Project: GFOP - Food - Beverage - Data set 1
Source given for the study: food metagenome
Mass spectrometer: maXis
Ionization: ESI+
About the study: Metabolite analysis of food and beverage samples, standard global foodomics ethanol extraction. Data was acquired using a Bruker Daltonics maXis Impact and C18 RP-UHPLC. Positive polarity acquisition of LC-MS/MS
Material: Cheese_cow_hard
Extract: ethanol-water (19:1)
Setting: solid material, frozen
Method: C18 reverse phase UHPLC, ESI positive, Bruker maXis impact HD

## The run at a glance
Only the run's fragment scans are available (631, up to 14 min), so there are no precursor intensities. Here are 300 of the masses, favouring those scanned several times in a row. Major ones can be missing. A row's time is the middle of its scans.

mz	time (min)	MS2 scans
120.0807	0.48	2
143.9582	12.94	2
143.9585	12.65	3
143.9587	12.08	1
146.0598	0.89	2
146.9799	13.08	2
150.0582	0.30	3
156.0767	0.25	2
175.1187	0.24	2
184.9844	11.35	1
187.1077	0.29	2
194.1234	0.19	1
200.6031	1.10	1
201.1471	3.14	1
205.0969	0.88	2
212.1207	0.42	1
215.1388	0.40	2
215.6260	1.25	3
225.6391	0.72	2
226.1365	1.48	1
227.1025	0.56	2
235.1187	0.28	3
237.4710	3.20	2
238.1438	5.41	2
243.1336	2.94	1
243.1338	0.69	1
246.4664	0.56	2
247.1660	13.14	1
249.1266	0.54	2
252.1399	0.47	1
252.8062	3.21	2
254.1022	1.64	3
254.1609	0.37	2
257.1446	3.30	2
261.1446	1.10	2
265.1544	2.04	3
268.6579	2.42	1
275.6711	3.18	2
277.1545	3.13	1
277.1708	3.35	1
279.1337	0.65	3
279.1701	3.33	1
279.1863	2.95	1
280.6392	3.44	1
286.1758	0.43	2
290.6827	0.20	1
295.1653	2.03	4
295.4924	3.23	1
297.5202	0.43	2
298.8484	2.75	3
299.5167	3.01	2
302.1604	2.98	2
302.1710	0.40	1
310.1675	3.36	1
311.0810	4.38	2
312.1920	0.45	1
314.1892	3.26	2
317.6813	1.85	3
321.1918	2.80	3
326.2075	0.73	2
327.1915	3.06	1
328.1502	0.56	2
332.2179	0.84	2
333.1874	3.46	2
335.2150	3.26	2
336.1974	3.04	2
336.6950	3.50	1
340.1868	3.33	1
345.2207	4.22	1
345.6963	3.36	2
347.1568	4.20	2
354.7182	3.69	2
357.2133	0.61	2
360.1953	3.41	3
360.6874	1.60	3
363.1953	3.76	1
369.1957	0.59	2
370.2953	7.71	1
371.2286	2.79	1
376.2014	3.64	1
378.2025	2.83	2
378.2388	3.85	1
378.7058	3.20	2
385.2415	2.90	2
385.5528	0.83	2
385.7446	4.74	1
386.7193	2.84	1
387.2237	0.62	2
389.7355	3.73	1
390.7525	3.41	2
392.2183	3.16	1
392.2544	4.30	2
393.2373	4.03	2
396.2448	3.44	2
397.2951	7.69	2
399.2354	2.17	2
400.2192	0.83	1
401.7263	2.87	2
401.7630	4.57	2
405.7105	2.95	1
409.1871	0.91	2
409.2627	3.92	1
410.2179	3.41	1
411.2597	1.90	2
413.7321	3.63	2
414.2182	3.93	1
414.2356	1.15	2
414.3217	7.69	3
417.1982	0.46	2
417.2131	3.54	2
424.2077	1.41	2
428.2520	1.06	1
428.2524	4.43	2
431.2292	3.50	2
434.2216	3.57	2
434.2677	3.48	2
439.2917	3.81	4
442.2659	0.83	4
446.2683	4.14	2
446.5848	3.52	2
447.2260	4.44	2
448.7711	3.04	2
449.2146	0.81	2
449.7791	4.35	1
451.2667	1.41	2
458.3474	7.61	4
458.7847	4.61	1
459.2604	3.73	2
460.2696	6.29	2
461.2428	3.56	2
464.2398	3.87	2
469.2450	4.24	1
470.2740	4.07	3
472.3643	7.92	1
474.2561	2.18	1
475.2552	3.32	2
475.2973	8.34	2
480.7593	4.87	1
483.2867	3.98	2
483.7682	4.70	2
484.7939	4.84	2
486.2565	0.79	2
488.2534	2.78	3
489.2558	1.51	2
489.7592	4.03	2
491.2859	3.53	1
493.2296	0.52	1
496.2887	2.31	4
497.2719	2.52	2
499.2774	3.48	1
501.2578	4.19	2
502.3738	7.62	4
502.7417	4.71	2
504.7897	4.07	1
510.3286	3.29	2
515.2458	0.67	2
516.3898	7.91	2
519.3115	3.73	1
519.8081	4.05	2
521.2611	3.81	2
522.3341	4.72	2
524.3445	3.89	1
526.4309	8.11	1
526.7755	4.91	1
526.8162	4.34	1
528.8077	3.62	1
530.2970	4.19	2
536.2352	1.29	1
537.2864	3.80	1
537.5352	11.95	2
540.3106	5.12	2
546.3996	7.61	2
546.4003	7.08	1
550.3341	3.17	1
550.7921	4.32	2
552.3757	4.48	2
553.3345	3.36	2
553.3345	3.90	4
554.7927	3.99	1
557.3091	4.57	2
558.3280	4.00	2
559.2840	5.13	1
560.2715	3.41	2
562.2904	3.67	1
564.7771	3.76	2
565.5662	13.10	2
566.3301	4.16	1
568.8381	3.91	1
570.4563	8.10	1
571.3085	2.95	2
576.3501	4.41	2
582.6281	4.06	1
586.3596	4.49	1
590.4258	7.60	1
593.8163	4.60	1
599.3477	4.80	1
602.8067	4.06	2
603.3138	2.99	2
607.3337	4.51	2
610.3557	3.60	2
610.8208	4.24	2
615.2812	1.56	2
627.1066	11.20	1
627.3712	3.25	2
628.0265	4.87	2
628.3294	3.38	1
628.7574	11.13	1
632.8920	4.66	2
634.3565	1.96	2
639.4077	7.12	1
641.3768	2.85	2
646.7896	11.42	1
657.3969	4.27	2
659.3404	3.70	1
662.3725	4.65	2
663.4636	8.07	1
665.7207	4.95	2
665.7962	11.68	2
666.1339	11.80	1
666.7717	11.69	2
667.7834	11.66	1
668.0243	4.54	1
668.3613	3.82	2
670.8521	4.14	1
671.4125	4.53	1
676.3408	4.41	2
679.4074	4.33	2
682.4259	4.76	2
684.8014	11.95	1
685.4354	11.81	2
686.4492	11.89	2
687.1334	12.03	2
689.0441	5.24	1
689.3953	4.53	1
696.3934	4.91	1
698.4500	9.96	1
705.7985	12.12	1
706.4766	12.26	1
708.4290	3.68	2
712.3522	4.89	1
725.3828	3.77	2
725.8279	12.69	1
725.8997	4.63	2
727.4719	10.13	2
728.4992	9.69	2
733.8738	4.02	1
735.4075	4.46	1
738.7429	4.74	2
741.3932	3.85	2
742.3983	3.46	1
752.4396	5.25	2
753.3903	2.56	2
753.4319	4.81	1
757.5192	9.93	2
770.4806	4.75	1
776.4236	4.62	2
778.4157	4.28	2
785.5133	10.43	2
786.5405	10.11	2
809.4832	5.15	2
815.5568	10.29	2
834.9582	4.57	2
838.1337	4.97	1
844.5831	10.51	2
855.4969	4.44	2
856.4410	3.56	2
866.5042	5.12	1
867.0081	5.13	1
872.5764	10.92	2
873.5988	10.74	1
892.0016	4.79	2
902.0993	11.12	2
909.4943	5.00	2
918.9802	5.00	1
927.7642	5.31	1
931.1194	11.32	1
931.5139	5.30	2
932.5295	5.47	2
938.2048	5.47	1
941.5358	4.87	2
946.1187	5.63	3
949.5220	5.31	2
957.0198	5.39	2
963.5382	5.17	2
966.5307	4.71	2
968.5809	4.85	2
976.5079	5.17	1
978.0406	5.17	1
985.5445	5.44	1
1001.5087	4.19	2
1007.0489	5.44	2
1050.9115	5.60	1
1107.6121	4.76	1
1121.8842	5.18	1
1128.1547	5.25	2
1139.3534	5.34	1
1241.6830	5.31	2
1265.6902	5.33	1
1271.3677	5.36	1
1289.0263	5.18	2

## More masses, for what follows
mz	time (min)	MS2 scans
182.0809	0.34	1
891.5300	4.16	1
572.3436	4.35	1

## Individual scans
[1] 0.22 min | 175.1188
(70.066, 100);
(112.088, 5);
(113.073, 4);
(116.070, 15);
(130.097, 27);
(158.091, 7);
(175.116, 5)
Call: [M+H]+ of C6H14N4O2, probably Arginine, NC(N)=NCCCC(N)C(=O)O.

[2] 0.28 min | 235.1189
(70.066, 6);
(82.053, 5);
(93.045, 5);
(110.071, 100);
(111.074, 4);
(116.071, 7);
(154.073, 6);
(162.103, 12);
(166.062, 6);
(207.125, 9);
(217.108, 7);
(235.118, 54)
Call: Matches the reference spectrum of Cyclo(his-pro). Formula C11H14N4O2, ion [M+H]+, structure O=C1NC(Cc2cnc[nH]2)C(=O)N2CCCC12. (Carboxylic acids and derivatives).
Fragment ions:
93.045 C5H5N2+
110.071 C5H8N3+
162.103 C9H12N3+
207.125 C10H15N4O+
217.108 C11H13N4O+
235.118 C11H15N4O2+ precursor

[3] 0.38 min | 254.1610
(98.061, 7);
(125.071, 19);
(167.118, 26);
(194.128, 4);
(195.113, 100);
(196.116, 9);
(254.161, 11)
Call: [M+H]+ of C11H19N5O2; a weak lead is Verpacamide A, NC(N)=NCCCC1NC(=O)C2CCCN2C1=O or something close to it. Likely class: Carboxylic acids and derivatives.
Fragment ions:
98.061 C5H8NO+
125.071 C6H9N2O+
167.118 C9H15N2O+
195.113 C10H15N2O2+
254.161 C11H20N5O2+ precursor

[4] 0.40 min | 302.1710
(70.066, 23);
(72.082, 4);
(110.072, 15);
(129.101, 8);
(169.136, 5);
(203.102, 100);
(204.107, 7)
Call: [M+H]+ of C13H23N3O5; a weak lead is Val-Pro-Ser, CC(C)C(N)C(=O)N1CCCC1C(=O)NC(CO)C(=O)O or something close to it. Likely class: Polypeptides.
Fragment ions:
70.066 C4H8N+
110.072 C5H8N3+
129.101 C6H13N2O+
203.102 C8H15N2O4+

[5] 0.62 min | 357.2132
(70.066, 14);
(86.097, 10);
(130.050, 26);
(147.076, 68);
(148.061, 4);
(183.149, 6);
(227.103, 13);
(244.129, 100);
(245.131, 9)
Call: [M+H]+ of C16H28N4O5; a weak lead is Ile-Pro-Gln, CCC(C)C(N)C(=O)N1CCCC1C(=O)NC(CCC(N)=O)C(=O)O or something close to it.
Fragment ions:
86.097 C5H12N+
130.050 C5H8NO3+
147.076 C5H11N2O3+
148.061 C5H10NO4+
183.149 C10H19N2O+
227.103 C10H15N2O4+
244.129 C10H18N3O4+
Ranked candidates for C16H28N4O5 [M+H]+:
38% Ile-Pro-Gln, CCC(C)C(N)C(=O)N1CCCC1C(=O)NC(CCC(N)=O)C(=O)O
20% Leu-Pro-Gln, CC(C)CC(N)C(=O)N1CCCC1C(=O)NC(CCC(N)=O)C(=O)O
42% something else

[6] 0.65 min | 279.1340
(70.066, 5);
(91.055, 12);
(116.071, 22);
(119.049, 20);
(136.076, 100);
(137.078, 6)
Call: C14H18N2O4, seen as [M+H]+. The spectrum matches tyrosyl-proline, NC(Cc1ccc(O)cc1)C(=O)N1CCCC1C(=O)O (MSI level 2). Belongs to Organic acids and derivatives > Carboxylic acids and derivatives.
Fragment ions:
70.066 C4H8N+ pyrrolinium (proline/pyrrolidine immonium)
91.055 C7H7+ benzyl/tropylium
116.071 C5H10NO2+ (piece *N1CCCC1C(=O)O)
119.049 C8H7O+
136.076 C8H10NO+ tyrosine immonium

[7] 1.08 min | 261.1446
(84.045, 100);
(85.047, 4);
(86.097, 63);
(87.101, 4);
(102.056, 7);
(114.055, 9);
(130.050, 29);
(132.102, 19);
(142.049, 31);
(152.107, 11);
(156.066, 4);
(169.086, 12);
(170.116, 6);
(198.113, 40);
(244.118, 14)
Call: [M+H]+ of C11H20N2O5: gamma-Glutamylleucine, CC(C)CC(NC(=O)CCC(N)C(=O)O)C(=O)O, or an isomer much like it. Likely class: Carboxylic acids and derivatives.
Fragment ions:
84.045 C4H6NO+
86.097 C5H12N+
102.056 C4H8NO2+
114.055 C5H8NO2+
130.050 C5H8NO3+
132.102 C6H14NO2+
142.049 C6H8NO3+
152.107 C9H14NO+
156.066 C7H10NO3+
169.086 C9H13O3+
198.113 C10H16NO3+
244.118 C11H18NO5+
Ranked candidates for C11H20N2O5 [M+H]+:
48% gamma-Glutamylleucine, CC(C)CC(NC(=O)CCC(N)C(=O)O)C(=O)O
5% gamma-Glu-Ile, CCC(C)C(NC(=O)CCC(N)C(=O)O)C(=O)O
4% CC(C)CC(NC(CCC(N)=O)C(=O)O)C(=O)O
3% Glu-Leu, CC(C)CC(NC(=O)C(N)CCC(=O)O)C(=O)O
40% something else

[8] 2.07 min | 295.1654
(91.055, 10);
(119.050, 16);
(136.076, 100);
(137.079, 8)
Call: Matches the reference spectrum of H-Tyr-Leu-OH. Formula C15H22N2O4, ion [M+H]+, structure CC(C)CC(NC(=O)C(N)Cc1ccc(O)cc1)C(=O)O. The spectrum does not separate it from H-Tyr-Ile-OH (CCC(C)C(NC(=O)C(N)Cc1ccc(O)cc1)C(=O)O). Class: Organic acids and derivatives > Carboxylic acids and derivatives.
Fragment ions:
91.055 C7H7+
119.050 C8H7O+
136.076 C8H10NO+

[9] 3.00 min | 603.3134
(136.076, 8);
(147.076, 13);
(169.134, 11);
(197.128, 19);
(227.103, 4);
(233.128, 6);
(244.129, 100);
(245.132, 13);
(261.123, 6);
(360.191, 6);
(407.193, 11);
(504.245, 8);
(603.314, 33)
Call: Likely CC(C)C(N)C(=O)N1CCCC1C(=O)NC(Cc1ccc(O)cc1)C(=O)N1CCCC1C(=O)NC(CCC(N)=O)C(=O)O or a close isomer (C29H42N6O8, [M+H]+). Likely class: Polypeptides.
Fragment ions:
136.076 C8H10NO+
147.076 C5H11N2O3+
169.134 C9H17N2O+
197.128 C10H17N2O2+
233.128 C13H17N2O2+
244.129 C10H18N3O4+
261.123 C14H17N2O3+
360.191 C19H26N3O4+
407.193 C19H27N4O6+
504.245 C24H34N5O7+
603.314 C29H43N6O8+ precursor

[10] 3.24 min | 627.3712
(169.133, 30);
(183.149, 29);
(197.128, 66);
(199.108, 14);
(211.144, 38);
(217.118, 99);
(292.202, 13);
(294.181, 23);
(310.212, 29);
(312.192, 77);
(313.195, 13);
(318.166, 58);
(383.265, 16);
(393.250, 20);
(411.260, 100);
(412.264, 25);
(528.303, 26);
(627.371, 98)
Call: [M+H]+ of C29H50N6O9; a weak lead is CCC(C)C(NC(=O)C1CCCN1C(=O)C(N)C(C)C)C(=O)NC(C(=O)N1CCCC1C(=O)NC(C(=O)O)C(C)O)C(C)O or something close to it.
Fragment ions:
169.133 C9H17N2O+
183.149 C10H19N2O+
197.128 C10H17N2O2+
199.108 C9H15N2O3+
211.144 C11H19N2O2+
217.118 C9H17N2O4+
292.202 C16H26N3O2+
294.181 C15H24N3O3+
310.212 C16H28N3O3+
312.192 C15H26N3O4+
318.166 C13H24N3O6+
393.250 C20H33N4O4+
411.260 C20H35N4O5+
528.303 C24H42N5O8+
627.371 C29H51N6O9+ precursor
Ranked candidates for C29H50N6O9 [M+H]+:
38% CCC(C)C(NC(=O)C1CCCN1C(=O)C(N)C(C)C)C(=O)NC(C(=O)N1CCCC1C(=O)NC(C(=O)O)C(C)O)C(C)O
4% CC(C)CC(NC(=O)C1CCCN1C(=O)C(N)C(C)C)C(=O)NC(C(=O)N1CCCC1C(=O)NC(C(=O)O)C(C)O)C(C)O (in silico)
58% something else

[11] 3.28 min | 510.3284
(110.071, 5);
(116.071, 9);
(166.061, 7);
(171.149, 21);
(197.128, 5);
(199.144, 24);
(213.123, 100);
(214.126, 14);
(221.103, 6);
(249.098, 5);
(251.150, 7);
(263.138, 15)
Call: Likely CC(C)C(N)C(=O)NC(C(=O)NC(C(=O)N1CCCC1C(=O)N1CCCC1C(=O)O)C(C)C)C(C)C or a close isomer (C25H43N5O6, [M+H]+). Likely class: Polypeptides.
Fragment ions:
110.071 C5H8N3+
116.071 C5H10NO2+
166.061 C7H8N3O2+
171.149 C9H19N2O+
197.128 C10H17N2O2+
199.144 C10H19N2O2+
213.123 C10H17N2O3+
249.098 C11H13N4O3+
251.150 C12H19N4O2+
263.138 C14H19N2O3+

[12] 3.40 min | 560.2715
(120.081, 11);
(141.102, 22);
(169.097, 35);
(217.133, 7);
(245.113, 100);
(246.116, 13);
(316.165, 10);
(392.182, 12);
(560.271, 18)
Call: Likely CC(N)C(=O)N1CCCC1C(=O)NC(Cc1ccccc1)C(=O)N1CCCC1C(=O)NC(CCC(=O)O)C(=O)O or a close isomer (C27H37N5O8, [M+H]+). Likely class: Polypeptides.
Fragment ions:
120.081 C8H10N+
141.102 C7H13N2O+
169.097 C8H13N2O2+
217.133 C13H17N2O+
245.113 C10H17N2O5+
316.165 C17H22N3O3+
392.182 C19H26N3O6+
560.271 C27H38N5O8+ precursor

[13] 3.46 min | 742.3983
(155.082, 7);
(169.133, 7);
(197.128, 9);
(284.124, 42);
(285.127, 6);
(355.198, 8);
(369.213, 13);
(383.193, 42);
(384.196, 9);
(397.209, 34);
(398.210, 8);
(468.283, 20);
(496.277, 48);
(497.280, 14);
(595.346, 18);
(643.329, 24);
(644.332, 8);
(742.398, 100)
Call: [M+H]+ of C33H55N7O12; a weak lead is CCC(C)C(NC(=O)C(CCC(=O)O)NC(=O)CNC(=O)C1CCCN1C(=O)C(N)C(C)C)C(=O)NC(C(=O)NC(CCC(=O)O)C(=O)O)C(C)C or something close to it.
Fragment ions:
155.082 C7H11N2O2+
169.133 C9H17N2O+
197.128 C10H17N2O2+
284.124 C12H18N3O5+
355.198 C16H27N4O5+
383.193 C17H27N4O6+
397.209 C18H29N4O6+
468.283 C22H38N5O6+
643.329 C28H47N6O11+
742.398 C33H56N7O12+ precursor

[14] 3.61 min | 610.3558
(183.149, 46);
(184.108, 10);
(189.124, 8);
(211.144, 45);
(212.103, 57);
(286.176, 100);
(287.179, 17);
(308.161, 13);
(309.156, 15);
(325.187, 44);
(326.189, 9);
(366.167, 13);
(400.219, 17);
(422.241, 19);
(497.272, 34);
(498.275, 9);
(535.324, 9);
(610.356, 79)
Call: [M+H]+ of C28H47N7O8; a weak lead is CCC(C)C(N)C(=O)N1CCCC1C(=O)NC(CC(N)=O)C(=O)N1CCCC1C(=O)NC(C(=O)NCC(=O)O)C(C)CC or something close to it.
Fragment ions:
183.149 C10H19N2O+
184.108 C8H14N3O2+
189.124 C8H17N2O3+
211.144 C11H19N2O2+
212.103 C9H14N3O3+
286.176 C13H24N3O4+
309.156 C14H21N4O4+
366.167 C17H24N3O6+
400.219 C17H30N5O6+
422.241 C20H32N5O5+
497.272 C22H37N6O7+
535.324 C26H43N6O6+
610.356 C28H48N7O8+ precursor

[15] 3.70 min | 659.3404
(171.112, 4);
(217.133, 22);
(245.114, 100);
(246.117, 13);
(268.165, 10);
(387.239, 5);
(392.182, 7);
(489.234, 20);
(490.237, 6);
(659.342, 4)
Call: Likely CC(NC(=O)C(N)C(C)C)C(=O)N1CCCC1C(=O)NC(Cc1ccccc1)C(=O)N1CCCC1C(=O)NC(CCC(=O)O)C(=O)O or a close isomer (C32H46N6O9, [M+H]+). Likely class: Carboxylic acids and derivatives.
Fragment ions:
171.112 C8H15N2O2+
217.133 C13H17N2O+
268.165 C13H22N3O3+
392.182 C19H26N3O6+
489.234 C24H33N4O7+
659.342 C32H47N6O9+ precursor

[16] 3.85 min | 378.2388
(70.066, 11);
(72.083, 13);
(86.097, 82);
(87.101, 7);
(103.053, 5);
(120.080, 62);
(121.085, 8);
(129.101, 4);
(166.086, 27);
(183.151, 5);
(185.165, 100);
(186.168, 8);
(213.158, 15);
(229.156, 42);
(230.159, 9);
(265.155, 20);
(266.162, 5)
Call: [M+H]+ of C20H31N3O4; a weak lead is Ile-Val-Phe, CCC(C)C(N)C(=O)NC(C(=O)NC(Cc1ccccc1)C(=O)O)C(C)C or something close to it.
Fragment ions:
86.097 C5H12N+
120.080 C8H10N+
129.101 C6H13N2O+
166.086 C9H12NO2+
185.165 C10H21N2O+
265.155 C14H21N2O3+
Ranked candidates for C20H31N3O4 [M+H]+:
12% Ile-Val-Phe, CCC(C)C(N)C(=O)NC(C(=O)NC(Cc1ccccc1)C(=O)O)C(C)C
10% Leu-Val-Phe, CC(C)CC(N)C(=O)NC(C(=O)NC(Cc1ccccc1)C(=O)O)C(C)C
7% Val-Leu-Phe, CC(C)CC(NC(=O)C(N)C(C)C)C(=O)NC(Cc1ccccc1)C(=O)O
6% Val-Ile-Phe, CCC(C)C(NC(=O)C(N)C(C)C)C(=O)NC(Cc1ccccc1)C(=O)O
65% something else

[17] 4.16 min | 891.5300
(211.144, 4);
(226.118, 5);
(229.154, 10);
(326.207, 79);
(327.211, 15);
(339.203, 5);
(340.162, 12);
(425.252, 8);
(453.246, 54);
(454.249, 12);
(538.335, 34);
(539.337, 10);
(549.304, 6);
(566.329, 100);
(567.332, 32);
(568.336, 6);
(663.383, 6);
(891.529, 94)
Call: [M+H]+ of C42H70N10O11; a weak lead is CCC(C)C(NC(=O)C(CC(N)=O)NC(=O)C(CCC(N)=O)NC(=O)C1CCCN1C(=O)C(N)CC(C)C)C(=O)N1CCCC1C(=O)N1CCCC1C(=O)NC(CC(C)C)C(=O)O or something close to it.
Fragment ions:
211.144 C11H19N2O2+
226.118 C10H16N3O3+
229.154 C11H21N2O3+
326.207 C16H28N3O4+
891.529 C42H71N10O11+ precursor
Ranked candidates for C42H70N10O11 [M+H]+:
13% CCC(C)C(NC(=O)C(CC(N)=O)NC(=O)C(CCC(N)=O)NC(=O)C1CCCN1C(=O)C(N)CC(C)C)C(=O)N1CCCC1C(=O)N1CCCC1C(=O)NC(CC(C)C)C(=O)O
87% something else

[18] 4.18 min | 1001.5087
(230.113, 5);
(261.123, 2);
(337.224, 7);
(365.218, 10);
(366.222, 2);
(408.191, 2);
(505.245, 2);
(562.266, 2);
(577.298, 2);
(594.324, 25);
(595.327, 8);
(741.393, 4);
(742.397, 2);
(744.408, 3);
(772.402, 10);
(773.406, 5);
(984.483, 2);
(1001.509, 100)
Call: [M+H]+ of C50H68N10O12; a weak lead is CCC(C)C(NC(=O)C1CCCN1C(=O)CNC(=O)C1CCCN1C(=O)C(Cc1ccccc1)NC(=O)C1CCCN1C(=O)C(N)Cc1ccc(O)cc1)C(=O)N1CCCC1C(=O)NC(CC(N)=O)C(=O)O or something close to it. Likely class: Carboxylic acids and derivatives.
Fragment ions:
230.113 C9H16N3O4+
261.123 C14H17N2O3+
337.224 C17H29N4O3+
408.191 C23H26N3O4+
984.483 C50H66N9O12+
1001.509 C50H69N10O12+ precursor
Ranked candidates for C50H68N10O12 [M+H]+:
26% CCC(C)C(NC(=O)C1CCCN1C(=O)CNC(=O)C1CCCN1C(=O)C(Cc1ccccc1)NC(=O)C1CCCN1C(=O)C(N)Cc1ccc(O)cc1)C(=O)N1CCCC1C(=O)NC(CC(N)=O)C(=O)O
74% something else

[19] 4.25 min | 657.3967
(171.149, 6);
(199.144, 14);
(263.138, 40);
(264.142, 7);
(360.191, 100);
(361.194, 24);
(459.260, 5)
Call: Likely CC(C)C(N)C(=O)NC(C(=O)NC(C(=O)N1CCCC1C(=O)N1CCCC1C(=O)NC(Cc1ccccc1)C(=O)O)C(C)C)C(C)C or a close isomer (C34H52N6O7, [M+H]+). Likely class: Polypeptides.
Fragment ions:
171.149 C9H19N2O+
199.144 C10H19N2O2+
263.138 C14H19N2O3+
360.191 C19H26N3O4+
459.260 C24H35N4O5+

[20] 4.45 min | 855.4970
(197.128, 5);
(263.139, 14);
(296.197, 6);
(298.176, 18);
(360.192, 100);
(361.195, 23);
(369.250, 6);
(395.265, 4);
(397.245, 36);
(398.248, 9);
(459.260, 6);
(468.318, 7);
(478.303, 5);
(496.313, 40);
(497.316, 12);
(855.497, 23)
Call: [M+H]+ of C43H66N8O10; a weak lead is CC(C)C(NC(=O)C(NC(=O)C1CCCN1C(=O)C(N)C(C)O)C(C)C)C(=O)NC(C(=O)N1CCCC1C(=O)N1CCCC1C(=O)NC(Cc1ccccc1)C(=O)O)C(C)C or something close to it. Likely class: Polypeptides.
Fragment ions:
197.128 C10H17N2O2+
263.139 C14H19N2O3+
296.197 C15H26N3O3+
298.176 C14H24N3O4+
478.303 C24H40N5O5+
855.497 C43H67N8O10+ precursor

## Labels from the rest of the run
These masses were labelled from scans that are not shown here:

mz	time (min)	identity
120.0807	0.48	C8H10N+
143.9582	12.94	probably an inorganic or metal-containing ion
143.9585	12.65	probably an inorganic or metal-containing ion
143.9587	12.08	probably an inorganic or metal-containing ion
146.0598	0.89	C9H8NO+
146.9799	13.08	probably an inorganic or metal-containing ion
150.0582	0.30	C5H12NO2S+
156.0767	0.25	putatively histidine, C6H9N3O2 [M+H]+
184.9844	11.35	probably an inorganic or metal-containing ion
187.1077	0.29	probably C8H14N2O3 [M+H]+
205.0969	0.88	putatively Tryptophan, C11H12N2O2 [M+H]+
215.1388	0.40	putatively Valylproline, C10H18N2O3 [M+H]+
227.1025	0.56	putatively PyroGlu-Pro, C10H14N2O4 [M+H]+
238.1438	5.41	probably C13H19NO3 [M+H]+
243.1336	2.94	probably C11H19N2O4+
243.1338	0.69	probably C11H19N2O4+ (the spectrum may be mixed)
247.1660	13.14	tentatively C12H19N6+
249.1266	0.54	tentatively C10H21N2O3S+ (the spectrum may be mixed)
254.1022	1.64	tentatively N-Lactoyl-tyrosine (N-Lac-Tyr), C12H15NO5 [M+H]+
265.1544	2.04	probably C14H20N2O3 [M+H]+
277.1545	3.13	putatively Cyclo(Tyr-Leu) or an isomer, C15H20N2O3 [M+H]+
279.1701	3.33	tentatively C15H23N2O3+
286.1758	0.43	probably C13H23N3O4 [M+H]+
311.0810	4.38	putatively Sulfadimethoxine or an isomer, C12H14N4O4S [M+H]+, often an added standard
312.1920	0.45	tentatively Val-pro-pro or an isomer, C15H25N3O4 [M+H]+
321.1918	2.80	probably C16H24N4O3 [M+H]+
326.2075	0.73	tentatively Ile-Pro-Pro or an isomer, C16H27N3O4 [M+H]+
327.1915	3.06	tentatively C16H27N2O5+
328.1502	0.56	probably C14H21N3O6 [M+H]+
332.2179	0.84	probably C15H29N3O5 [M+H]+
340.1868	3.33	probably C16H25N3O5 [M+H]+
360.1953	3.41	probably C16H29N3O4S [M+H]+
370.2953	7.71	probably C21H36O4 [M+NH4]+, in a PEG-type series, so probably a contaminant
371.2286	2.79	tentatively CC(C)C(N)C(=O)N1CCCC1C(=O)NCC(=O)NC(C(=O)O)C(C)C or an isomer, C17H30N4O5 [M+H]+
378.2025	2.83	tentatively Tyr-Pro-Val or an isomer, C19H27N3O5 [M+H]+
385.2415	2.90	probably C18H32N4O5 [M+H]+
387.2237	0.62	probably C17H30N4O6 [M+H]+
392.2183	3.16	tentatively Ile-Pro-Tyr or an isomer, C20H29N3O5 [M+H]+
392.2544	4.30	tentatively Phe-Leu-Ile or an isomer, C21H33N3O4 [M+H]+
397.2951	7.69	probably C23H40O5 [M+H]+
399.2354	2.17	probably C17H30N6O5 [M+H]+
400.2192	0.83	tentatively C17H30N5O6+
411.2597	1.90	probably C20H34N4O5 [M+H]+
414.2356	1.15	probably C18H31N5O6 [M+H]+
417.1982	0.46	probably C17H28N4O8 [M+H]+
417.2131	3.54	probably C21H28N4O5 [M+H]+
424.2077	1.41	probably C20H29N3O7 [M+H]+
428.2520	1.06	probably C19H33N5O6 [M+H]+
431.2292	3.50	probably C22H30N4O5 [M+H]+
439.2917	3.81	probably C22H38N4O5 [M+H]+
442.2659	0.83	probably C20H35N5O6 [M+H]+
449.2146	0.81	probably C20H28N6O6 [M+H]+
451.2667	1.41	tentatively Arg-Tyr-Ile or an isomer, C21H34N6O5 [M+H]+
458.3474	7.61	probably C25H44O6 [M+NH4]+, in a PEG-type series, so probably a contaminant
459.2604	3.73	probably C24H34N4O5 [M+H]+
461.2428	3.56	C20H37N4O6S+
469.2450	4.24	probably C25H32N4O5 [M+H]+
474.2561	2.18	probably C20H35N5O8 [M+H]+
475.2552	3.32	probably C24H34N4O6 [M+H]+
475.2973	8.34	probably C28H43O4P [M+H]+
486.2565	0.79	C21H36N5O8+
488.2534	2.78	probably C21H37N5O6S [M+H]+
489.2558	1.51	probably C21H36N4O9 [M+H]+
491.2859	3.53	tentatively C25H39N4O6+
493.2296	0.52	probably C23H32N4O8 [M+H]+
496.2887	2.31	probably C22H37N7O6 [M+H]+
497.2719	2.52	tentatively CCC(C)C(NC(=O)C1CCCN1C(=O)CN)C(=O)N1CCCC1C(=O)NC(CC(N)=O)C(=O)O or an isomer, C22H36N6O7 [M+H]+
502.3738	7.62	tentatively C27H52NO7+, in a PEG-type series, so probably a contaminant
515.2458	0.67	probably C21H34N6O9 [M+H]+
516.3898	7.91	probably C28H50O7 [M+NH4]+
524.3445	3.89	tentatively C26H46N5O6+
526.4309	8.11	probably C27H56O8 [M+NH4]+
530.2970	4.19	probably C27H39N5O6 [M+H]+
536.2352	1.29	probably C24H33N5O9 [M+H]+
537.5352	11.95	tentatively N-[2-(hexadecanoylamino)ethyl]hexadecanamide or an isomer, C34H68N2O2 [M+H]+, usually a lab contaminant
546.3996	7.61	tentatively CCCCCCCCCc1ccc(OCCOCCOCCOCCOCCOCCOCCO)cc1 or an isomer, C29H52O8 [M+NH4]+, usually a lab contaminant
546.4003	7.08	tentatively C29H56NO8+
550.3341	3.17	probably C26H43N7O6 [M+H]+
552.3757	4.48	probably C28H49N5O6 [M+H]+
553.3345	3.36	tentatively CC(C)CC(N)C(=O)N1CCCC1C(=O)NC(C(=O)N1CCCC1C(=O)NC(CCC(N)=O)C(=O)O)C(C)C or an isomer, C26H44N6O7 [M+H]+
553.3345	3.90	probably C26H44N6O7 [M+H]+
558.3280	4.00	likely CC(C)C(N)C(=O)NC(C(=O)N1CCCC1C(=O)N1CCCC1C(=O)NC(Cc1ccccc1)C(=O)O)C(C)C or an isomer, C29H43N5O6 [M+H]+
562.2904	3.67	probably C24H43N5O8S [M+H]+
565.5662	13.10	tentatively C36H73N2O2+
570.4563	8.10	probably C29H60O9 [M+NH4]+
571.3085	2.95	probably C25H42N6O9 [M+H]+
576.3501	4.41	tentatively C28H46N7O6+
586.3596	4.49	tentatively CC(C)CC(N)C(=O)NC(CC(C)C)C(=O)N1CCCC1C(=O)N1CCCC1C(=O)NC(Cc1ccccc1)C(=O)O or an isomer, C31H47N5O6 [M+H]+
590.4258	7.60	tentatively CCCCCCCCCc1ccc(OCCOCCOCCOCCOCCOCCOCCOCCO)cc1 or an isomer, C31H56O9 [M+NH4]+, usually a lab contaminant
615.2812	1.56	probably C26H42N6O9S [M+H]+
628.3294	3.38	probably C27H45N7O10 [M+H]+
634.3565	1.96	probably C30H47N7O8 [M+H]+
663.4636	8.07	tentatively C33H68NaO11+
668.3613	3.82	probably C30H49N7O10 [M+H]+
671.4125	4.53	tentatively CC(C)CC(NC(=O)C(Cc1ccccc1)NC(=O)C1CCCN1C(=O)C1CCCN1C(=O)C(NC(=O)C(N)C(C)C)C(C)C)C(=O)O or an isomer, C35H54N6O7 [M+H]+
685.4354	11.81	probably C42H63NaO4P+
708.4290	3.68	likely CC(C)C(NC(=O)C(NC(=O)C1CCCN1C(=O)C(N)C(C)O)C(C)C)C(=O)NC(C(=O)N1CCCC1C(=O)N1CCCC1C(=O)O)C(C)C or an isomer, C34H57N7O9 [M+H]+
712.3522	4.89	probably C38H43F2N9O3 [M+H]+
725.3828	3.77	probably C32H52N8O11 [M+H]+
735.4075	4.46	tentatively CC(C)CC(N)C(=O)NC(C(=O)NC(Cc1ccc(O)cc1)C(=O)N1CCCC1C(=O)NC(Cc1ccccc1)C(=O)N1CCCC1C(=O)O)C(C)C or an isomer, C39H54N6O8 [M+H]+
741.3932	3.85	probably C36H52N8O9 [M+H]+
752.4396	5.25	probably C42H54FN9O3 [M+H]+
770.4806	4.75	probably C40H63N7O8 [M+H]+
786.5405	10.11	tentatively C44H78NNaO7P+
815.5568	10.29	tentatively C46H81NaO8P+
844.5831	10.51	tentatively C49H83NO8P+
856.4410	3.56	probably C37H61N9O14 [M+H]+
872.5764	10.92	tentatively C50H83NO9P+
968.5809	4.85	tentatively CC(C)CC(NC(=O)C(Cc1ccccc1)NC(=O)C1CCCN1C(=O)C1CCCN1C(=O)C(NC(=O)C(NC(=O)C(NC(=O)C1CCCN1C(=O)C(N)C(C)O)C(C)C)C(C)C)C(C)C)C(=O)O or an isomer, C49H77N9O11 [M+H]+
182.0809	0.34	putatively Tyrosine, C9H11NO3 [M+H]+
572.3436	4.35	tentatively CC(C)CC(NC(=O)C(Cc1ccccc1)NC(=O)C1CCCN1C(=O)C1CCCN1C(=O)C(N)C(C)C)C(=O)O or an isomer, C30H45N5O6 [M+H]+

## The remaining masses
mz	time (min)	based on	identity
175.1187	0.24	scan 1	likely Arginine, C6H14N4O2 [M+H]+
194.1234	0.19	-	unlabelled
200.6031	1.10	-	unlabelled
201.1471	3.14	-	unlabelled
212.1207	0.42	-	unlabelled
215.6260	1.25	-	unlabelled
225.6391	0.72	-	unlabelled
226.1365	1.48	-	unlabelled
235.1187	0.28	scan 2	putatively Cyclo(his-pro), C11H14N4O2 [M+H]+
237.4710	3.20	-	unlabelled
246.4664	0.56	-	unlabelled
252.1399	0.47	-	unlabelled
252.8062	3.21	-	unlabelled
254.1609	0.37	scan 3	tentatively Verpacamide A or an isomer, C11H19N5O2 [M+H]+
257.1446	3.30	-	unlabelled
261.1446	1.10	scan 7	gamma-Glutamylleucine or an isomer, C11H20N2O5 [M+H]+
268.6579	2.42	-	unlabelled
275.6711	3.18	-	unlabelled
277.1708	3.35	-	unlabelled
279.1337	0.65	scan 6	putatively tyrosyl-proline, C14H18N2O4 [M+H]+
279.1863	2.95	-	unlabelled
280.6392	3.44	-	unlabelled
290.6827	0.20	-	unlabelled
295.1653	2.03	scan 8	putatively H-Tyr-Leu-OH or an isomer, C15H22N2O4 [M+H]+
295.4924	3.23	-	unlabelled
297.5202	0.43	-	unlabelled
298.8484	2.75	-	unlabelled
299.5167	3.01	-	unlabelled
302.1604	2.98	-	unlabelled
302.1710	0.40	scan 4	tentatively Val-Pro-Ser or an isomer, C13H23N3O5 [M+H]+
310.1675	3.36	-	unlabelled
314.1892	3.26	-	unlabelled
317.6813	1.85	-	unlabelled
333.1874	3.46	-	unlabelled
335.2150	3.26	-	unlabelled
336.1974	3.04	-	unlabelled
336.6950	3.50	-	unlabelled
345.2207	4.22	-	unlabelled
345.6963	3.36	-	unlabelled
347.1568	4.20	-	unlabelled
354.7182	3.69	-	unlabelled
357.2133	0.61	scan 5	tentatively Ile-Pro-Gln or an isomer, C16H28N4O5 [M+H]+
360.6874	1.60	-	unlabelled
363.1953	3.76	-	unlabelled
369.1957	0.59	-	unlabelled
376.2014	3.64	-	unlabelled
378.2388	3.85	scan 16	tentatively Ile-Val-Phe or an isomer, C20H31N3O4 [M+H]+
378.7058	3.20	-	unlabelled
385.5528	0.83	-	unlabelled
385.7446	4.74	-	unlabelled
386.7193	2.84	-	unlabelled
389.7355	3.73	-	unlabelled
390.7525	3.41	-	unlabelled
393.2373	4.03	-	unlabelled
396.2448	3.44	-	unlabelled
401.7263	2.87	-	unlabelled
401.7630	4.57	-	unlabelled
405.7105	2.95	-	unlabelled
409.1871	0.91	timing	probably [2M+H]+ of the molecule that gives 205.0969 (putatively Tryptophan)
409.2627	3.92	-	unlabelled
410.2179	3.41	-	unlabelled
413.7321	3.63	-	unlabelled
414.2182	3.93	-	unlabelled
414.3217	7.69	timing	probably [M+NH4]+ of the molecule that gives 397.2951 (C23H40O5)
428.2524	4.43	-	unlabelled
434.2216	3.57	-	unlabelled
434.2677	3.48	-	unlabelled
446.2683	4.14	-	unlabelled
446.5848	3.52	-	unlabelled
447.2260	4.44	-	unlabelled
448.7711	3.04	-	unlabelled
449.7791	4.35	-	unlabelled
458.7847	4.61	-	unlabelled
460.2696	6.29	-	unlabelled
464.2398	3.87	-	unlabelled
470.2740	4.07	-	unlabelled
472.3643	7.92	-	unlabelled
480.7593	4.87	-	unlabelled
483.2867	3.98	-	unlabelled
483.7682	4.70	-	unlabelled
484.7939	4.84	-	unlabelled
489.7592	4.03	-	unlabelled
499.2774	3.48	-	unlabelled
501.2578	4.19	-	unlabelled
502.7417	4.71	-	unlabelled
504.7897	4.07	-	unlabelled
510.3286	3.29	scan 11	likely CC(C)C(N)C(=O)NC(C(=O)NC(C(=O)N1CCCC1C(=O)N1CCCC1C(=O)O)C(C)C)C(C)C or an isomer, C25H43N5O6 [M+H]+
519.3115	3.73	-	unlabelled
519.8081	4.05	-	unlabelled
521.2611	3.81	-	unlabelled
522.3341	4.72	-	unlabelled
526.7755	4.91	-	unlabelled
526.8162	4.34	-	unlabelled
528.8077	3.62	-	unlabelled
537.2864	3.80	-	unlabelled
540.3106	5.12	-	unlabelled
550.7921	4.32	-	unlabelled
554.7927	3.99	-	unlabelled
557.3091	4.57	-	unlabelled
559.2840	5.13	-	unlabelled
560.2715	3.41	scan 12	likely CC(N)C(=O)N1CCCC1C(=O)NC(Cc1ccccc1)C(=O)N1CCCC1C(=O)NC(CCC(=O)O)C(=O)O or an isomer, C27H37N5O8 [M+H]+
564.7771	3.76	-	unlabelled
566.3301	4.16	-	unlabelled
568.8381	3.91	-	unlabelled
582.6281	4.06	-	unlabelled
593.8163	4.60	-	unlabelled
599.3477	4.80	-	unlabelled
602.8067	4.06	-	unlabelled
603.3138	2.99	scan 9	likely CC(C)C(N)C(=O)N1CCCC1C(=O)NC(Cc1ccc(O)cc1)C(=O)N1CCCC1C(=O)NC(CCC(N)=O)C(=O)O or an isomer, C29H42N6O8 [M+H]+
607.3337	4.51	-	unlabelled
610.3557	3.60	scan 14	tentatively CCC(C)C(N)C(=O)N1CCCC1C(=O)NC(CC(N)=O)C(=O)N1CCCC1C(=O)NC(C(=O)NCC(=O)O)C(C)CC or an isomer, C28H47N7O8 [M+H]+
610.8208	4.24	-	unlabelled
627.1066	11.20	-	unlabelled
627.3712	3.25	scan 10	tentatively CCC(C)C(NC(=O)C1CCCN1C(=O)C(N)C(C)C)C(=O)NC(C(=O)N1CCCC1C(=O)NC(C(=O)O)C(C)O)C(C)O or an isomer, C29H50N6O9 [M+H]+
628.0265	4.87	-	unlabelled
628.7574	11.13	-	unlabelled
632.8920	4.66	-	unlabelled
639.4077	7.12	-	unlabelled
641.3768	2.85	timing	probably [2M+H]+ of the molecule that gives 321.1918 (C16H24N4O3)
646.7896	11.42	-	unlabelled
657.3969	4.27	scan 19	likely CC(C)C(N)C(=O)NC(C(=O)NC(C(=O)N1CCCC1C(=O)N1CCCC1C(=O)NC(Cc1ccccc1)C(=O)O)C(C)C)C(C)C or an isomer, C34H52N6O7 [M+H]+
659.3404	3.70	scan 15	likely CC(NC(=O)C(N)C(C)C)C(=O)N1CCCC1C(=O)NC(Cc1ccccc1)C(=O)N1CCCC1C(=O)NC(CCC(=O)O)C(=O)O or an isomer, C32H46N6O9 [M+H]+
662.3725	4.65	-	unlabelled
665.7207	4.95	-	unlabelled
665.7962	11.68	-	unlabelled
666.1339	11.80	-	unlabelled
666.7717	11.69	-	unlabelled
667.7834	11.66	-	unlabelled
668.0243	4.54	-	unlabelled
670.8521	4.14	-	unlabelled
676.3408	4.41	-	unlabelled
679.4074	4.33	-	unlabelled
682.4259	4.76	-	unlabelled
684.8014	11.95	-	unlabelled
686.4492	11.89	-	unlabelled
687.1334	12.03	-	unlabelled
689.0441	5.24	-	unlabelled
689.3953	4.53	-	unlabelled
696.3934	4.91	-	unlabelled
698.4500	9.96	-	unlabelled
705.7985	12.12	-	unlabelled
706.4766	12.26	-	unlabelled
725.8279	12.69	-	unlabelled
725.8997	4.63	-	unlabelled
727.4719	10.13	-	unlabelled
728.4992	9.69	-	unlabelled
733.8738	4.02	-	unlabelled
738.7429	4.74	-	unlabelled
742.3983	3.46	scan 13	tentatively CCC(C)C(NC(=O)C(CCC(=O)O)NC(=O)CNC(=O)C1CCCN1C(=O)C(N)C(C)C)C(=O)NC(C(=O)NC(CCC(=O)O)C(=O)O)C(C)C or an isomer, C33H55N7O12 [M+H]+
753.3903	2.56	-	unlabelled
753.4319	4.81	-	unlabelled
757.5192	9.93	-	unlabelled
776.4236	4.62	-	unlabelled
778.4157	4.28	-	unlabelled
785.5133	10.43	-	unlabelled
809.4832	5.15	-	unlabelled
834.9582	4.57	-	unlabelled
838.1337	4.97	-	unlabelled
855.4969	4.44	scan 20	tentatively CC(C)C(NC(=O)C(NC(=O)C1CCCN1C(=O)C(N)C(C)O)C(C)C)C(=O)NC(C(=O)N1CCCC1C(=O)N1CCCC1C(=O)NC(Cc1ccccc1)C(=O)O)C(C)C or an isomer, C43H66N8O10 [M+H]+
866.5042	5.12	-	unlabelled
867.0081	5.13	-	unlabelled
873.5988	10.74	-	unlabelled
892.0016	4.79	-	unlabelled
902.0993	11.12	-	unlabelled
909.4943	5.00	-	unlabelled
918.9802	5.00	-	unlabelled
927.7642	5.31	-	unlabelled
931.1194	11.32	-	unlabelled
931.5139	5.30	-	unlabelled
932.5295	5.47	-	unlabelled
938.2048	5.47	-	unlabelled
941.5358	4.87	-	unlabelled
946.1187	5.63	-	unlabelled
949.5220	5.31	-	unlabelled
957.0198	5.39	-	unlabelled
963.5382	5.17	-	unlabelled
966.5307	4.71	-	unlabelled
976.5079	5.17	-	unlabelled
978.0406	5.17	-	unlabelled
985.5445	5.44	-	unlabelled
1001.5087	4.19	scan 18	tentatively CCC(C)C(NC(=O)C1CCCN1C(=O)CNC(=O)C1CCCN1C(=O)C(Cc1ccccc1)NC(=O)C1CCCN1C(=O)C(N)Cc1ccc(O)cc1)C(=O)N1CCCC1C(=O)NC(CC(N)=O)C(=O)O or an isomer, C50H68N10O12 [M+H]+
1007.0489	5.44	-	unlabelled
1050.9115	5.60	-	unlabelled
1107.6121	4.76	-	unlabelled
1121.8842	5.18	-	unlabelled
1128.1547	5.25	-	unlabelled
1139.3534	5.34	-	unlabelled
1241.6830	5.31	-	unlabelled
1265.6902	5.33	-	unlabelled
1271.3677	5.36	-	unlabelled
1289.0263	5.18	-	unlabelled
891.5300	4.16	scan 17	tentatively CCC(C)C(NC(=O)C(CC(N)=O)NC(=O)C(CCC(N)=O)NC(=O)C1CCCN1C(=O)C(N)CC(C)C)C(=O)N1CCCC1C(=O)N1CCCC1C(=O)NC(CC(C)C)C(=O)O or an isomer, C42H70N10O11 [M+H]+

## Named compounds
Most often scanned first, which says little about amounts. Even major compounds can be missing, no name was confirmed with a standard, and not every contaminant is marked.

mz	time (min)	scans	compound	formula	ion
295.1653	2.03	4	putatively H-Tyr-Leu-OH or an isomer	C15H22N2O4	[M+H]+
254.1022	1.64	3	tentatively N-Lactoyl-tyrosine (N-Lac-Tyr)	C12H15NO5	[M+H]+
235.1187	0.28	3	putatively Cyclo(his-pro)	C11H14N4O2	[M+H]+
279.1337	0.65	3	putatively tyrosyl-proline	C14H18N2O4	[M+H]+
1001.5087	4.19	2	tentatively CCC(C)C(NC(=O)C1CCCN1C(=O)CNC(=O)C1CCCN1C(=O)C(Cc1ccccc1)NC(=O)C1CCCN1C(=O)C(N)Cc1ccc(O)cc1)C(=O)N1CCCC1C(=O)NC(CC(N)=O)C(=O)O or an isomer	C50H68N10O12	[M+H]+
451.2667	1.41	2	tentatively Arg-Tyr-Ile or an isomer	C21H34N6O5	[M+H]+
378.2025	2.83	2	tentatively Tyr-Pro-Val or an isomer	C19H27N3O5	[M+H]+
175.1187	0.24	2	likely Arginine	C6H14N4O2	[M+H]+
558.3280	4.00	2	likely CC(C)C(N)C(=O)NC(C(=O)N1CCCC1C(=O)N1CCCC1C(=O)NC(Cc1ccccc1)C(=O)O)C(C)C or an isomer	C29H43N5O6	[M+H]+
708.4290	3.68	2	likely CC(C)C(NC(=O)C(NC(=O)C1CCCN1C(=O)C(N)C(C)O)C(C)C)C(=O)NC(C(=O)N1CCCC1C(=O)N1CCCC1C(=O)O)C(C)C or an isomer	C34H57N7O9	[M+H]+
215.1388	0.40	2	putatively Valylproline	C10H18N2O3	[M+H]+
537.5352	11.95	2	tentatively N-[2-(hexadecanoylamino)ethyl]hexadecanamide or an isomer, usually a lab contaminant	C34H68N2O2	[M+H]+
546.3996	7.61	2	tentatively CCCCCCCCCc1ccc(OCCOCCOCCOCCOCCOCCOCCO)cc1 or an isomer, usually a lab contaminant	C29H52O8	[M+NH4]+
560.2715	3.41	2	likely CC(N)C(=O)N1CCCC1C(=O)NC(Cc1ccccc1)C(=O)N1CCCC1C(=O)NC(CCC(=O)O)C(=O)O or an isomer	C27H37N5O8	[M+H]+
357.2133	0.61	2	tentatively Ile-Pro-Gln or an isomer	C16H28N4O5	[M+H]+
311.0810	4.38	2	putatively Sulfadimethoxine or an isomer, often an added standard	C12H14N4O4S	[M+H]+
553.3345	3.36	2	tentatively CC(C)CC(N)C(=O)N1CCCC1C(=O)NC(C(=O)N1CCCC1C(=O)NC(CCC(N)=O)C(=O)O)C(C)C or an isomer	C26H44N6O7	[M+H]+
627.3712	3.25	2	tentatively CCC(C)C(NC(=O)C1CCCN1C(=O)C(N)C(C)C)C(=O)NC(C(=O)N1CCCC1C(=O)NC(C(=O)O)C(C)O)C(C)O or an isomer	C29H50N6O9	[M+H]+
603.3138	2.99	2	likely CC(C)C(N)C(=O)N1CCCC1C(=O)NC(Cc1ccc(O)cc1)C(=O)N1CCCC1C(=O)NC(CCC(N)=O)C(=O)O or an isomer	C29H42N6O8	[M+H]+
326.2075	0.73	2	tentatively Ile-Pro-Pro or an isomer	C16H27N3O4	[M+H]+
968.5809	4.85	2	tentatively CC(C)CC(NC(=O)C(Cc1ccccc1)NC(=O)C1CCCN1C(=O)C1CCCN1C(=O)C(NC(=O)C(NC(=O)C(NC(=O)C1CCCN1C(=O)C(N)C(C)O)C(C)C)C(C)C)C(C)C)C(=O)O or an isomer	C49H77N9O11	[M+H]+
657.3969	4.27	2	likely CC(C)C(N)C(=O)NC(C(=O)NC(C(=O)N1CCCC1C(=O)N1CCCC1C(=O)NC(Cc1ccccc1)C(=O)O)C(C)C)C(C)C or an isomer	C34H52N6O7	[M+H]+
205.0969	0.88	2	putatively Tryptophan	C11H12N2O2	[M+H]+
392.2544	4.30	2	tentatively Phe-Leu-Ile or an isomer	C21H33N3O4	[M+H]+
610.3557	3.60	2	tentatively CCC(C)C(N)C(=O)N1CCCC1C(=O)NC(CC(N)=O)C(=O)N1CCCC1C(=O)NC(C(=O)NCC(=O)O)C(C)CC or an isomer	C28H47N7O8	[M+H]+
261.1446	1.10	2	gamma-Glutamylleucine or an isomer	C11H20N2O5	[M+H]+
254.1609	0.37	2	tentatively Verpacamide A or an isomer	C11H19N5O2	[M+H]+
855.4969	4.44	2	tentatively CC(C)C(NC(=O)C(NC(=O)C1CCCN1C(=O)C(N)C(C)O)C(C)C)C(=O)NC(C(=O)N1CCCC1C(=O)N1CCCC1C(=O)NC(Cc1ccccc1)C(=O)O)C(C)C or an isomer	C43H66N8O10	[M+H]+
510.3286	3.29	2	likely CC(C)C(N)C(=O)NC(C(=O)NC(C(=O)N1CCCC1C(=O)N1CCCC1C(=O)O)C(C)C)C(C)C or an isomer	C25H43N5O6	[M+H]+
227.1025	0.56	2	putatively PyroGlu-Pro	C10H14N2O4	[M+H]+
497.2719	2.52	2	tentatively CCC(C)C(NC(=O)C1CCCN1C(=O)CN)C(=O)N1CCCC1C(=O)NC(CC(N)=O)C(=O)O or an isomer	C22H36N6O7	[M+H]+
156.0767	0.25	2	putatively histidine	C6H9N3O2	[M+H]+
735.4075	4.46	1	tentatively CC(C)CC(N)C(=O)NC(C(=O)NC(Cc1ccc(O)cc1)C(=O)N1CCCC1C(=O)NC(Cc1ccccc1)C(=O)N1CCCC1C(=O)O)C(C)C or an isomer	C39H54N6O8	[M+H]+
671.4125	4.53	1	tentatively CC(C)CC(NC(=O)C(Cc1ccccc1)NC(=O)C1CCCN1C(=O)C1CCCN1C(=O)C(NC(=O)C(N)C(C)C)C(C)C)C(=O)O or an isomer	C35H54N6O7	[M+H]+
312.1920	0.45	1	tentatively Val-pro-pro or an isomer	C15H25N3O4	[M+H]+
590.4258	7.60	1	tentatively CCCCCCCCCc1ccc(OCCOCCOCCOCCOCCOCCOCCOCCO)cc1 or an isomer, usually a lab contaminant	C31H56O9	[M+NH4]+
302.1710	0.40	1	tentatively Val-Pro-Ser or an isomer	C13H23N3O5	[M+H]+
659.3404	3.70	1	likely CC(NC(=O)C(N)C(C)C)C(=O)N1CCCC1C(=O)NC(Cc1ccccc1)C(=O)N1CCCC1C(=O)NC(CCC(=O)O)C(=O)O or an isomer	C32H46N6O9	[M+H]+
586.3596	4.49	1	tentatively CC(C)CC(N)C(=O)NC(CC(C)C)C(=O)N1CCCC1C(=O)N1CCCC1C(=O)NC(Cc1ccccc1)C(=O)O or an isomer	C31H47N5O6	[M+H]+
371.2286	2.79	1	tentatively CC(C)C(N)C(=O)N1CCCC1C(=O)NCC(=O)NC(C(=O)O)C(C)C or an isomer	C17H30N4O5	[M+H]+
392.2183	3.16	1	tentatively Ile-Pro-Tyr or an isomer	C20H29N3O5	[M+H]+
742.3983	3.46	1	tentatively CCC(C)C(NC(=O)C(CCC(=O)O)NC(=O)CNC(=O)C1CCCN1C(=O)C(N)C(C)C)C(=O)NC(C(=O)NC(CCC(=O)O)C(=O)O)C(C)C or an isomer	C33H55N7O12	[M+H]+
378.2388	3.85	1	tentatively Ile-Val-Phe or an isomer	C20H31N3O4	[M+H]+
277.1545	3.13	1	putatively Cyclo(Tyr-Leu) or an isomer	C15H20N2O3	[M+H]+
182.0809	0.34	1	putatively Tyrosine	C9H11NO3	[M+H]+
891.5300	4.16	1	tentatively CCC(C)C(NC(=O)C(CC(N)=O)NC(=O)C(CCC(N)=O)NC(=O)C1CCCN1C(=O)C(N)CC(C)C)C(=O)N1CCCC1C(=O)N1CCCC1C(=O)NC(CC(C)C)C(=O)O or an isomer	C42H70N10O11	[M+H]+
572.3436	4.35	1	tentatively CC(C)CC(NC(=O)C(Cc1ccccc1)NC(=O)C1CCCN1C(=O)C1CCCN1C(=O)C(N)C(C)C)C(=O)O or an isomer	C30H45N5O6	[M+H]+